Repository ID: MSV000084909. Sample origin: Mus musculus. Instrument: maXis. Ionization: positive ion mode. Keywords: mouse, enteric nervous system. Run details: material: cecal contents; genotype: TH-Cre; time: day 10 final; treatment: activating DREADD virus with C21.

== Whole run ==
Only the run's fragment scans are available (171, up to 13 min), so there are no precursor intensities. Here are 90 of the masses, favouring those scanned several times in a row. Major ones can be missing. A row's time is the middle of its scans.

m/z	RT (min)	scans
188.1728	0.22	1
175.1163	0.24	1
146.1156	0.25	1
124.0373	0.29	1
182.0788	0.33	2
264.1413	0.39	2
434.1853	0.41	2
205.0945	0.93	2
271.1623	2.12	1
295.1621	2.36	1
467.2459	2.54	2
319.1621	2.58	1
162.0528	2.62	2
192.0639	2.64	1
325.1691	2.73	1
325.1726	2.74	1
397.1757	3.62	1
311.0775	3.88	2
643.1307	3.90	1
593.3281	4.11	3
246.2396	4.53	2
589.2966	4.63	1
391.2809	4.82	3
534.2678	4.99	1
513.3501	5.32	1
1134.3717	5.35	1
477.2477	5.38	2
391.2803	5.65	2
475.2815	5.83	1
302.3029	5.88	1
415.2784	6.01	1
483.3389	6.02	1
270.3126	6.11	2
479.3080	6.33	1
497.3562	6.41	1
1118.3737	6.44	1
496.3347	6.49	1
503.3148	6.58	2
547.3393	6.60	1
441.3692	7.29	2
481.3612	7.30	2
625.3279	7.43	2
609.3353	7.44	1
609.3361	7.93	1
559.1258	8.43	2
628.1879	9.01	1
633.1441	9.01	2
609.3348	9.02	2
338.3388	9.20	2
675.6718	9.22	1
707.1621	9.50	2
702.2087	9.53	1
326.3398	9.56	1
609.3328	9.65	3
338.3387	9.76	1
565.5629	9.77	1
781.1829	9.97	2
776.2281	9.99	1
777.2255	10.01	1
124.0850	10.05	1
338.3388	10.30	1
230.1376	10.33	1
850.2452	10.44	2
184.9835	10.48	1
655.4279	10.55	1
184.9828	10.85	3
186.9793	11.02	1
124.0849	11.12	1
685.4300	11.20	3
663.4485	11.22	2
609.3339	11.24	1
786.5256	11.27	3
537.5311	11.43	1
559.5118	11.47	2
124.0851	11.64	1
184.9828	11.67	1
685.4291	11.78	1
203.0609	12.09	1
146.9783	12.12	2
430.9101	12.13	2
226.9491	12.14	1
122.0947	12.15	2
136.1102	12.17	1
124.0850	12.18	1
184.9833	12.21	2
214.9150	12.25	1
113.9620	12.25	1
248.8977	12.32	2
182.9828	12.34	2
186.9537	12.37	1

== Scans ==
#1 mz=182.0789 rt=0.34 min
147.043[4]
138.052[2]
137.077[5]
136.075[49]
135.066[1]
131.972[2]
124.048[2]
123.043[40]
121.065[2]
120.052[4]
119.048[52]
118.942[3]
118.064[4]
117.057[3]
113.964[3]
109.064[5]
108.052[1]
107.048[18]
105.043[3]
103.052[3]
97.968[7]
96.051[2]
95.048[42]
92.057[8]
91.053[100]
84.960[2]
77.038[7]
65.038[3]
Likely Tyrosine, NC(Cc1ccc(O)cc1)C(=O)O (C9H11NO3, [M+H]+). Class: Carboxylic acids and derivatives.
Assigned peaks:
- 77.038 = C6H5+ phenyl
- 91.053 = C7H7+ benzyl/tropylium
- 95.048 = C6H7O+
- 107.048 = C7H7O+ hydroxybenzyl
- 109.064 = C7H9O+
- 118.064 = C8H8N+
- 119.048 = C8H7O+
- 123.043 = C7H7O2+
- 136.075 = C8H10NO+ tyrosine immonium
- 147.043 = C9H7O2+
Candidates for C9H11NO3 [M+H]+, with the chance of each:
- 89% Tyrosine, NC(Cc1ccc(O)cc1)C(=O)O
- 11% something else

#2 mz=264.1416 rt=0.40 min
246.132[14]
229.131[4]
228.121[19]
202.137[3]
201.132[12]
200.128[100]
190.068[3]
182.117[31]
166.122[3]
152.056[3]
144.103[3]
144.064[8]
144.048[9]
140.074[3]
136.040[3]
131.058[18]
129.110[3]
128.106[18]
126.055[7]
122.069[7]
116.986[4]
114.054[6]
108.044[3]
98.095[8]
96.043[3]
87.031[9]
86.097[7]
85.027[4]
Likely formula C11H21NO6 ([M+H]+, ion C11H22NO6+). Class: Carboxylic acids and derivatives.
Assigned peaks:
- 85.027 = C4H5O2+
- 98.095 = C6H12N+
- 114.054 = C5H8NO2+
- 128.106 = C7H14NO+
- 144.064 = C6H10NO3+
- 182.117 = C10H16NO2+
- 200.128 = C10H18NO3+
- 228.121 = C11H18NO4+
- 246.132 = C11H20NO5+
Candidates for C11H21NO6 [M+H]+, with the chance of each:
- 19% CC(C)CC(NCC(=O)C(O)C(O)CO)C(=O)O
- 16% CC(C)CC(NCC1(O)OCC(O)C1O)C(=O)O (in silico)
- 65% something else

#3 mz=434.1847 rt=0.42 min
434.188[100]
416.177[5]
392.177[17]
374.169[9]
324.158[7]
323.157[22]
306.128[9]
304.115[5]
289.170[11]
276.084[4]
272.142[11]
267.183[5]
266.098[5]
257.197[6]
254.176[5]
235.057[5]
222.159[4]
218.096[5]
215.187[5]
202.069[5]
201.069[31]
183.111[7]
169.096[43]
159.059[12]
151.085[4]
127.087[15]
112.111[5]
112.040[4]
Likely formula C17H31N5O4S2 ([M+H]+, ion C17H32N5O4S2+). Class: Carboxylic acids and derivatives.
Assigned peaks:
- 112.111 = C7H14N+
- 151.085 = C8H11N2O+
- 159.059 = C6H11N2OS+
- 169.096 = C8H13N2O2+
- 183.111 = C9H15N2O2+
- 222.159 = C12H20N3O+
- 266.098 = C9H20N3O2S2+
- 267.183 = C10H27N4O2S+
- 306.128 = C12H24N3O2S2+
- 416.177 = C17H30N5O3S2+
- 434.188 = C17H32N5O4S2+ precursor

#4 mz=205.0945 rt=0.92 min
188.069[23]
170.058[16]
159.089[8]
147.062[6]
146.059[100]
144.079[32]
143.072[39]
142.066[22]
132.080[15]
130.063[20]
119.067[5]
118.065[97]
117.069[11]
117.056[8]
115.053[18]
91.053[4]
Likely Tryptophan, NC(Cc1c[nH]c2ccccc12)C(=O)O (C11H12N2O2, [M+H]+). Class: Indoles and derivatives.
Assigned peaks:
- 115.053 = C9H7+
- 117.069 = C9H9+
- 118.065 = C8H8N+
- 132.080 = C9H10N+
- 143.072 = C10H9N+•
- 144.079 = C10H10N+
- 146.059 = C9H8NO+
- 170.058 = C11H8NO+
- 188.069 = C11H10NO2+
Candidates for C11H12N2O2 [M+H]+, with the chance of each:
- 72% Tryptophan, NC(Cc1c[nH]c2ccccc12)C(=O)O
- 28% something else

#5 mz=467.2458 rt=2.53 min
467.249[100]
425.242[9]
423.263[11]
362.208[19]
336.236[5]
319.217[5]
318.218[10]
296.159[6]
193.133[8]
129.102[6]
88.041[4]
Likely formula C22H34N4O7 ([M+H]+, ion C22H35N4O7+). Class: Carboxylic acids and derivatives. This scan alone may not settle the call.
Assigned peaks:
- 129.102 = C6H13N2O+
- 193.133 = C11H17N2O+
- 296.159 = C14H22N3O4+
- 318.218 = C20H30O3+•
- 467.249 = C22H35N4O7+ precursor
Candidates for C22H34N4O7 [M+H]+, with the chance of each:
- 11% CC(=O)NC(CCCCN=c1ccn(CCCCC(NC(C)=O)C(=O)O)c(C)c1O)C(=O)O
- 89% something else

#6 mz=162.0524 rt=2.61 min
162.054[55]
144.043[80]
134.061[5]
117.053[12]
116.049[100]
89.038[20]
Likely formula C9H7NO2 ([M+H]+, ion C9H8NO2+). Class: Quinolines and derivatives.
Assigned peaks:
- 89.038 = C7H5+
- 116.049 = C8H6N+
- 144.043 = C9H6NO+
- 162.054 = C9H8NO2+ precursor

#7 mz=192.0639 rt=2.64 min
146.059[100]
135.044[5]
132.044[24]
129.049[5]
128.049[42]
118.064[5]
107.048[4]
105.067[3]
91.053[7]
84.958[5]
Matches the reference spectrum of (2-oxo-2,3-dihydro-1H-indol-3-yl)acetic acid. Formula C10H9NO3, ion [M+H]+, structure O=C(O)CC1C(O)=Nc2ccccc21. Ambiguous: 2-oxo-1,2,3,4-tetrahydroquinoline-4-carboxylic acid (O=C1CC(C(=O)O)c2ccccc2N1) fits too. Belongs to Organoheterocyclic compounds > Indoles and derivatives.
Assigned peaks:
- 91.053 = C7H7+
- 118.064 = C8H8N+
- 128.049 = C9H6N+
- 132.044 = C8H6NO+
- 146.059 = C9H8NO+

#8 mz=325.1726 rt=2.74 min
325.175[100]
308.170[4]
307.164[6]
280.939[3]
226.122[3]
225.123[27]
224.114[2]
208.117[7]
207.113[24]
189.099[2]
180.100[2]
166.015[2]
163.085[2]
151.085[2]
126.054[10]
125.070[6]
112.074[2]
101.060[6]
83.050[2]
Likely formula C16H24N2O5 ([M+H]+, ion C16H25N2O5+). This scan alone may not settle the call.
Assigned peaks:
- 101.060 = C5H9O2+
- 125.070 = C6H9N2O+
- 126.054 = C6H8NO2+
- 151.085 = C8H11N2O+
- 163.085 = C9H11N2O+
- 180.100 = C10H14NO2+
- 225.123 = C11H17N2O3+
- 307.164 = C16H23N2O4+
- 308.170 = C16H24N2O4+•
- 325.175 = C16H25N2O5+ precursor

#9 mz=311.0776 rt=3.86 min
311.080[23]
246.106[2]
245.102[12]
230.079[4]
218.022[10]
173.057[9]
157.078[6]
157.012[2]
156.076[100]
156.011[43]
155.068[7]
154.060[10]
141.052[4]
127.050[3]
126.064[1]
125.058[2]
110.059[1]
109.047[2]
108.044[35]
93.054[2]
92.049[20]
Likely Sulfadimethoxine, COc1cc(NS(=O)(=O)c2ccc(N)cc2)nc(OC)n1 (C12H14N4O4S, [M+H]+). Class: Benzene and substituted derivatives.
Assigned peaks:
- 92.049 = C6H6N+
- 108.044 = C6H6NO+
- 154.060 = C6H8N3O2+
- 156.011 = C6H6NO2S+
- 156.076 = C6H10N3O2+
- 218.022 = C6H8N3O4S+
- 245.102 = C12H13N4O2+
- 311.080 = C12H15N4O4S+ precursor
Candidates for C12H14N4O4S [M+H]+, with the chance of each:
- 79% Sulfadimethoxine, COc1cc(NS(=O)(=O)c2ccc(N)cc2)nc(OC)n1
- 9% sulphamoprine, COc1cc(OC)nc(NS(=O)(=O)c2ccc(N)cc2)n1
- 5% Sulfadoxine, COc1ncnc(NS(=O)(=O)c2ccc(N)cc2)c1OC
- 7% something else

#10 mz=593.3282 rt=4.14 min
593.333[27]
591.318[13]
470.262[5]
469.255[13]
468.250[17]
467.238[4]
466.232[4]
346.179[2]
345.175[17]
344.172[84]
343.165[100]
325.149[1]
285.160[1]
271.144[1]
Likely formula C33H44N4O6 ([M+H]+, ion C33H45N4O6+).
Assigned peaks:
- 343.165 = C22H21N3O+•
- 344.172 = C22H22N3O+
- 466.232 = C26H32N3O5+
- 468.250 = C31H34NO3+
- 469.255 = C28H37O6+
- 593.333 = C33H45N4O6+ precursor
Candidates for C33H44N4O6 [M+H]+, with the chance of each:
- 12% CCC1=C(C)C(=O)NC1CC1=NC(=Cc2[nH]c(CC3NC(=O)C(CC)C3C)c(C)c2CCC(=O)O)C(CCC(=O)O)=C1C (in silico)
- 4% CCC=C(C)C(Cc1[nH]c(C=C2N=C(CC3NC(=O)C(C)=C3CC)C(C)=C2CCC(=O)O)c(CCC(=O)O)c1C)NC=O
- 84% something else

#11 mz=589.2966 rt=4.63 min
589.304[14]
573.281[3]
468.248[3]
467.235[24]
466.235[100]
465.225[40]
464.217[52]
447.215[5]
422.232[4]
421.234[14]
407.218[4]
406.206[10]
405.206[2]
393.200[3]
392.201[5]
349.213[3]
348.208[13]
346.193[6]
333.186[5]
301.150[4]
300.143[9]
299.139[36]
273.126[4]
Likely formula C33H40N4O6 ([M+H]+, ion C33H41N4O6+). Class: Tetrapyrroles and derivatives.
Assigned peaks:
- 299.139 = C20H17N3+•
- 406.206 = C21H30N2O6+•
- 447.215 = C28H31O5+
- 464.217 = C31H30NO3+
- 465.225 = C28H33O6+
- 466.235 = C31H32NO3+
- 589.304 = C33H41N4O6+ precursor
Candidates for C33H40N4O6 [M+H]+, with the chance of each:
- 13% CC=C1C(=CC2=NC(=Cc3[nH]c(CC4NC(=O)C(CC)=C4C)c(C)c3CCC(=O)O)C(CCC(=O)O)=C2C)NC(=O)C1C (in silico)
- 87% something else

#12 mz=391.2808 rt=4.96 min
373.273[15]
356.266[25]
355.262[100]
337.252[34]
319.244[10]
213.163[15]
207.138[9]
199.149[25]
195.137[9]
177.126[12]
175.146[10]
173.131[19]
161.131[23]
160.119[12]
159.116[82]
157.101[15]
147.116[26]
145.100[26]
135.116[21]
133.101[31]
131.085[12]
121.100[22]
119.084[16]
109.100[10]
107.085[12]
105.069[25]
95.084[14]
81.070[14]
Likely formula C24H38O4 ([M+H]+, ion C24H39O4+). Class: Steroids and steroid derivatives.
Assigned peaks:
- 81.070 = C6H9+
- 95.084 = C7H11+
- 105.069 = C8H9+
- 107.085 = C8H11+
- 109.100 = C8H13+
- 121.100 = C9H13+
- 131.085 = C10H11+
- 133.101 = C10H13+
- 135.116 = C10H15+
- 145.100 = C11H13+
- 147.116 = C11H15+
- 159.116 = C12H15+
- 161.131 = C12H17+
- 173.131 = C13H17+
- 175.146 = C13H19+
- 177.126 = C12H17O+
- 195.137 = C12H19O2+
- 213.163 = C16H21+
- 337.252 = C24H33O+
- 355.262 = C24H35O2+
Candidates, with the chance of each:
- 16% CC(CCC(=O)O)C1CCC2C3CC(=O)C4CC(O)CCC4(C)C3CCC12C as [M+H]+
- 6% 3beta,7beta-Dihydroxychol-5-en-24-oic Acid, CC(CCC(=O)O)C1CCC2C3C(O)C=C4CC(O)CCC4(C)C3CCC12C as [M+H]+
- 4% Muricholic acid, CC(CCC(=O)O)C1CCC2C3C(O)C(O)C4CC(O)CCC4(C)C3CCC12C as [M+H-H2O]+
- 4% 12alpha-hydroxy-3-oxo-5beta-cholan-24-oate, CC(CCC(=O)O)C1CCC2C3CCC4CC(=O)CCC4(C)C3CC(O)C12C as [M+H]+
- 70% something else

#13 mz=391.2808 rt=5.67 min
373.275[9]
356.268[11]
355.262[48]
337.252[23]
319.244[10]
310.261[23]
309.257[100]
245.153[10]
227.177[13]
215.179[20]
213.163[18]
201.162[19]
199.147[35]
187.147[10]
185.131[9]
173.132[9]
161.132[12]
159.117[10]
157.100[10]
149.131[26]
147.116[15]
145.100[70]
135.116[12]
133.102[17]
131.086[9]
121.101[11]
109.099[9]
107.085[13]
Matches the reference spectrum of 12-Ketolithocholic acid. Formula C24H38O4, ion [M+H]+, structure CC(CCC(=O)O)C1CCC2C3CCC4CC(O)CCC4(C)C3CC(=O)C12C. Stereochemistry is not determined.
Assigned peaks:
- 107.085 = C8H11+
- 121.101 = C9H13+
- 135.116 = C10H15+
- 145.100 = C11H13+
- 147.116 = C11H15+
- 149.131 = C11H17+
- 157.100 = C12H13+
- 161.132 = C12H17+
- 173.132 = C13H17+
- 185.131 = C14H17+
- 187.147 = C14H19+
- 199.147 = C15H19+
- 201.162 = C15H21+
- 213.163 = C16H21+
- 215.179 = C16H23+
- 227.177 = C17H23+
- 245.153 = C16H21O2+
- 355.262 = C24H35O2+

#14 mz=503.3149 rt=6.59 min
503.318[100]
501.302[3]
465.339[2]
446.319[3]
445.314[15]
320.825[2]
Likely formula C24H48O9 ([M+Na]+, ion C24H48NaO9+).
Assigned peaks:
- 445.314 = C24H45O7+
- 503.318 = C24H48NaO9+ precursor
Candidates for C24H48O9 [M+Na]+, with the chance of each:
- 45% CCCCCCCCCCOCCOCCOCCOCCOCCOCCOCC(=O)O
- 55% something else

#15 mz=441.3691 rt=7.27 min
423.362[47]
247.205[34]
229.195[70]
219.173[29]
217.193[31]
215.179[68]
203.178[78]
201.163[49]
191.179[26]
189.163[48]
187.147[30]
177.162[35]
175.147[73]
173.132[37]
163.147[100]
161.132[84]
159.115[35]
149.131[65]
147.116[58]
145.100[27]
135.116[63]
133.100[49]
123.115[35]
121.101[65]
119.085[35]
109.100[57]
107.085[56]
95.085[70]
Neutral formula C30H48O2 ([M+H]+); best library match Soyaspongenol C, SMILES CC1(C)C=CC2(C)CCC3(C)C(=CCC4C5(C)CCC(O)C(C)(CO)C5CCC43C)C2C1. (Lipids and lipid-like molecules > Prenol lipids).
Assigned peaks:
- 95.085 = C7H11+
- 107.085 = C8H11+
- 109.100 = C8H13+
- 119.085 = C9H11+
- 121.101 = C9H13+
- 123.115 = C9H15+
- 133.100 = C10H13+
- 135.116 = C10H15+
- 145.100 = C11H13+
- 147.116 = C11H15+
- 149.131 = C11H17+
- 159.115 = C12H15+
- 161.132 = C12H17+
- 163.147 = C12H19+
- 173.132 = C13H17+
- 175.147 = C13H19+
- 177.162 = C13H21+
- 187.147 = C14H19+
- 189.163 = C14H21+
- 191.179 = C14H23+
- 201.163 = C15H21+
- 203.178 = C15H23+
- 215.179 = C16H23+
- 217.193 = C16H25+
- 219.173 = C15H23O+
- 229.195 = C17H25+
- 247.205 = C17H27O+

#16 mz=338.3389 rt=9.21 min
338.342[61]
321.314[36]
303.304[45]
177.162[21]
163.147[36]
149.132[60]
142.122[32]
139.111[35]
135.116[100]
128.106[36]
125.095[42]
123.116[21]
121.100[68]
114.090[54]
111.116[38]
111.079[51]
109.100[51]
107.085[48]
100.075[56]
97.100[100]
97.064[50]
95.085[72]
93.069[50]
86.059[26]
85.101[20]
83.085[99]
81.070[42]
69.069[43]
Lipid FA 22:1 amide (C22H43NO, [M+H]+), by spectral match. The chain is known only by its carbons and double bonds.
Assigned peaks:
- 69.069 = C5H9+
- 81.070 = C6H9+
- 83.085 = C6H11+
- 85.101 = C6H13+
- 86.059 = C4H8NO+
- 93.069 = C7H9+
- 95.085 = C7H11+
- 97.064 = C6H9O+
- 97.100 = C7H13+
- 100.075 = C5H10NO+
- 107.085 = C8H11+
- 109.100 = C8H13+
- 111.079 = C7H11O+
- 111.116 = C8H15+
- 114.090 = C6H12NO+
- 121.100 = C9H13+
- 123.116 = C9H15+
- 125.095 = C8H13O+
- 128.106 = C7H14NO+
- 135.116 = C10H15+
- 139.111 = C9H15O+
- 142.122 = C8H16NO+
- 149.132 = C11H17+
- 163.147 = C12H19+
- 177.162 = C13H21+
- 321.314 = C22H41O+
- 338.342 = C22H44NO+ precursor

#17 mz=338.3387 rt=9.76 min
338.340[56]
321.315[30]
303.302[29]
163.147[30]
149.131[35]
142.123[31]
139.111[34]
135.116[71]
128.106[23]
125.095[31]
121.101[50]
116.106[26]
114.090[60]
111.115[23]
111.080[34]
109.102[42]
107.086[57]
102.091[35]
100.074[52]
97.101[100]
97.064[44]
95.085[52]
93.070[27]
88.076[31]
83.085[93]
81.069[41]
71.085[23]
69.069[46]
Likely formula C22H43NO ([M+H]+, ion C22H44NO+). Class: Fatty Acyls.
Assigned peaks:
- 69.069 = C5H9+
- 71.085 = C5H11+
- 81.069 = C6H9+
- 83.085 = C6H11+
- 88.076 = C4H10NO+
- 93.070 = C7H9+
- 95.085 = C7H11+
- 97.064 = C6H9O+
- 97.101 = C7H13+
- 100.074 = C5H10NO+
- 102.091 = C5H12NO+
- 107.086 = C8H11+
- 111.080 = C7H11O+
- 114.090 = C6H12NO+
- 116.106 = C6H14NO+
- 125.095 = C8H13O+
- 128.106 = C7H14NO+
- 135.116 = C10H15+
- 139.111 = C9H15O+
- 149.131 = C11H17+
- 163.147 = C12H19+
- 303.302 = C22H39+
- 338.340 = C22H44NO+ precursor

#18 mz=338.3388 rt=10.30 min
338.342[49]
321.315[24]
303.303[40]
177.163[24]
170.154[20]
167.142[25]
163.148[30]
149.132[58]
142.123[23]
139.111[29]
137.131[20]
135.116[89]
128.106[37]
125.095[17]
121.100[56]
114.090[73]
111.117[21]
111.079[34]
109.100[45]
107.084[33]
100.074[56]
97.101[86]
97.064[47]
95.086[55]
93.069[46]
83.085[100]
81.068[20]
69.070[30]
Likely formula C22H43NO ([M+H]+, ion C22H44NO+).
Assigned peaks:
- 69.070 = C5H9+
- 83.085 = C6H11+
- 93.069 = C7H9+
- 95.086 = C7H11+
- 97.064 = C6H9O+
- 97.101 = C7H13+
- 100.074 = C5H10NO+
- 107.084 = C8H11+
- 109.100 = C8H13+
- 111.079 = C7H11O+
- 111.117 = C8H15+
- 114.090 = C6H12NO+
- 121.100 = C9H13+
- 125.095 = C8H13O+
- 128.106 = C7H14NO+
- 135.116 = C10H15+
- 137.131 = C10H17+
- 139.111 = C9H15O+
- 142.123 = C8H16NO+
- 149.132 = C11H17+
- 163.148 = C12H19+
- 167.142 = C11H19O+
- 170.154 = C10H20NO+
- 177.163 = C13H21+
- 303.303 = C22H39+
- 338.342 = C22H44NO+ precursor

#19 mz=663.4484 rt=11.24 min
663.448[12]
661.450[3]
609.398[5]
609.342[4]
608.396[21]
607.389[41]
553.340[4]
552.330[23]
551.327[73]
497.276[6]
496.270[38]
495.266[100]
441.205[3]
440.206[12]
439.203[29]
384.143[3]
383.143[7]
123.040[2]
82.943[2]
Neutral formula C42H63O4P ([M+H]+); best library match Tris(2,4-di-tert-butylphenyl)phosphate, SMILES CC(C)(C)c1ccc(OP(=O)(Oc2ccc(C(C)(C)C)cc2C(C)(C)C)Oc2ccc(C(C)(C)C)cc2C(C)(C)C)c(C(C)(C)C)c1. Belongs to Organic acids and derivatives > Organic phosphoric acids and derivatives.
Assigned peaks:
- 551.327 = C34H48O4P+
- 553.340 = C34H50O4P+
- 607.389 = C38H56O4P+
- 608.396 = C38H57O4P+•
- 663.448 = C42H64O4P+ precursor

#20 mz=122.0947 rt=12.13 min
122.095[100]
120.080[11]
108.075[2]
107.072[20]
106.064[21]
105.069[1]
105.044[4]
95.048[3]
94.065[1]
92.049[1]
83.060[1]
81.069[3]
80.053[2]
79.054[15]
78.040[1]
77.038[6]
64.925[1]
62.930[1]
Likely formula C8H11N ([M+H]+, ion C8H12N+).
Assigned peaks:
- 77.038 = C6H5+
- 79.054 = C6H7+
- 81.069 = C6H9+
- 92.049 = C6H6N+
- 94.065 = C6H8N+
- 106.064 = C7H8N+
- 107.072 = C7H9N+•
- 122.095 = C8H12N+ precursor
Candidates for C8H11N [M+H]+, with the chance of each:
- 21% 2,4,6-Trimethylpyridine, Cc1cc(C)nc(C)c1
- 4% 3,5-Xylidine, Cc1cc(C)cc(N)c1
- 3% 2,3-Xylidine, Cc1cccc(N)c1C
- 3% 2,4-Dimethylaniline, Cc1ccc(N)c(C)c1
- 69% something else

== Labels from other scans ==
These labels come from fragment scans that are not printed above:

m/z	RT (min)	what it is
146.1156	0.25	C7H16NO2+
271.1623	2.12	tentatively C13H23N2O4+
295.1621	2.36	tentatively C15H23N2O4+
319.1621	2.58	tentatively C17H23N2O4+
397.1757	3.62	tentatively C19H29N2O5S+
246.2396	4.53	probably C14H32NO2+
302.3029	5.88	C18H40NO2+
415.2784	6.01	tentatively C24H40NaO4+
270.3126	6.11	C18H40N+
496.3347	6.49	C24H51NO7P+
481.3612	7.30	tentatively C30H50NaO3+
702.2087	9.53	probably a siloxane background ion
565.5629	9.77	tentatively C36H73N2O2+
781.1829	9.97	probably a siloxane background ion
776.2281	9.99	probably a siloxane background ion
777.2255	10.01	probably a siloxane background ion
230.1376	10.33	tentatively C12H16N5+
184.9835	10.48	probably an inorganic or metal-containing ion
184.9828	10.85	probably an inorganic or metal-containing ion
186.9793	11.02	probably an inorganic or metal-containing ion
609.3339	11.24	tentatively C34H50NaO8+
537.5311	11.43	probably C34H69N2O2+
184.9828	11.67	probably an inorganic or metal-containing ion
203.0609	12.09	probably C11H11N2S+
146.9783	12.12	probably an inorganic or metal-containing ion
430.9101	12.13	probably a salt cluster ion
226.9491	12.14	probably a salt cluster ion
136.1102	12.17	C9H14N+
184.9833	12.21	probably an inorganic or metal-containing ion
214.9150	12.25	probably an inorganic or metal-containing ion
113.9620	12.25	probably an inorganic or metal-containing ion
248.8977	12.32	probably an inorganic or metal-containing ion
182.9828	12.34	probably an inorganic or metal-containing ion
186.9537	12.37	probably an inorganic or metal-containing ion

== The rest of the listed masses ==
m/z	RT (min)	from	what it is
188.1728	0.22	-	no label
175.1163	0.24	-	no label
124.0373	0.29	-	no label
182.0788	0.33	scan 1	likely Tyrosine, C9H11NO3 [M+H]+
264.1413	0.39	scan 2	probably C11H21NO6 [M+H]+
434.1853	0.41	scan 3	probably C17H31N5O4S2 [M+H]+
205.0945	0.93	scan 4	likely Tryptophan, C11H12N2O2 [M+H]+
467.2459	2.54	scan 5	probably C22H34N4O7 [M+H]+
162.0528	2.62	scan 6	probably C9H7NO2 [M+H]+
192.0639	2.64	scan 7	putatively (2-oxo-2,3-dihydro-1H-indol-3-yl)acetic acid or an isomer, C10H9NO3 [M+H]+
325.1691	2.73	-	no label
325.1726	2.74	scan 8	probably C16H24N2O5 [M+H]+
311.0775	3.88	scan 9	likely Sulfadimethoxine, C12H14N4O4S [M+H]+, often an added standard
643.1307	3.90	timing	probably [2M+Na]+ of the molecule that gives 311.0775 (likely Sulfadimethoxine), often an added standard
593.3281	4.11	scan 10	probably C33H44N4O6 [M+H]+
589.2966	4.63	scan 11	probably C33H40N4O6 [M+H]+
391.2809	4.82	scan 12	probably C24H38O4 [M+H]+
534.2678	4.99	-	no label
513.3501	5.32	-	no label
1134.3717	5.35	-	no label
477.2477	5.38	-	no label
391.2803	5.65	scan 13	putatively 12-Ketolithocholic acid, C24H38O4 [M+H]+
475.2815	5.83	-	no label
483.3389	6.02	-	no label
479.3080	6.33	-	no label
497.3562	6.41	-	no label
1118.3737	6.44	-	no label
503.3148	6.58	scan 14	probably C24H48O9 [M+Na]+
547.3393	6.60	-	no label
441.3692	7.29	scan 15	putatively Soyaspongenol C, C30H48O2 [M+H]+
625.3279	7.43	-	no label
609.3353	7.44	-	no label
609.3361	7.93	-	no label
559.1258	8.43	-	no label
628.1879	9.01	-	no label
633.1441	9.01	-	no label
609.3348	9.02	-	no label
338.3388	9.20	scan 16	putatively FA 22:1 amide, C22H43NO [M+H]+, usually a lab contaminant
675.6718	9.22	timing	probably [2M+H]+ of the molecule that gives 338.3388 (putatively FA 22:1 amide), usually a lab contaminant
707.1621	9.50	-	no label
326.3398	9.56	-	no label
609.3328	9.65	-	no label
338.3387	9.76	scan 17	probably C22H43NO [M+H]+
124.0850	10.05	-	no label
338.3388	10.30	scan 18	probably C22H43NO [M+H]+
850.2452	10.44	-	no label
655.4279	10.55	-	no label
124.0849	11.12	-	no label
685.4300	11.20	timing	probably [M+Na]+ of the molecule that gives 663.4485 (putatively Tris(2,4-di-tert-butylphenyl)phosphate), usually a lab contaminant
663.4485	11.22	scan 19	putatively Tris(2,4-di-tert-butylphenyl)phosphate, C42H63O4P [M+H]+, usually a lab contaminant
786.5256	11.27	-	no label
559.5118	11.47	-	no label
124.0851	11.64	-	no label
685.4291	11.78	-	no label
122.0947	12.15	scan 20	probably C8H11N [M+H]+
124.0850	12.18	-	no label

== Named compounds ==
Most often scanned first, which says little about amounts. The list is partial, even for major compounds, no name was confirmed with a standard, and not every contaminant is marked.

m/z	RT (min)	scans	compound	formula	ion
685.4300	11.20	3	putatively Tris(2,4-di-tert-butylphenyl)phosphate, usually a lab contaminant	C42H63O4P	probably [M+Na]+
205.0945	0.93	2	likely Tryptophan	C11H12N2O2	[M+H]+
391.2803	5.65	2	putatively 12-Ketolithocholic acid	C24H38O4	[M+H]+
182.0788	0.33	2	likely Tyrosine	C9H11NO3	[M+H]+
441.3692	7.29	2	putatively Soyaspongenol C	C30H48O2	[M+H]+
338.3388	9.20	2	putatively FA 22:1 amide, usually a lab contaminant	C22H43NO	[M+H]+
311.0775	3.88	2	likely Sulfadimethoxine, often an added standard	C12H14N4O4S	[M+H]+
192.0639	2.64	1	putatively (2-oxo-2,3-dihydro-1H-indol-3-yl)acetic acid or an isomer	C10H9NO3	[M+H]+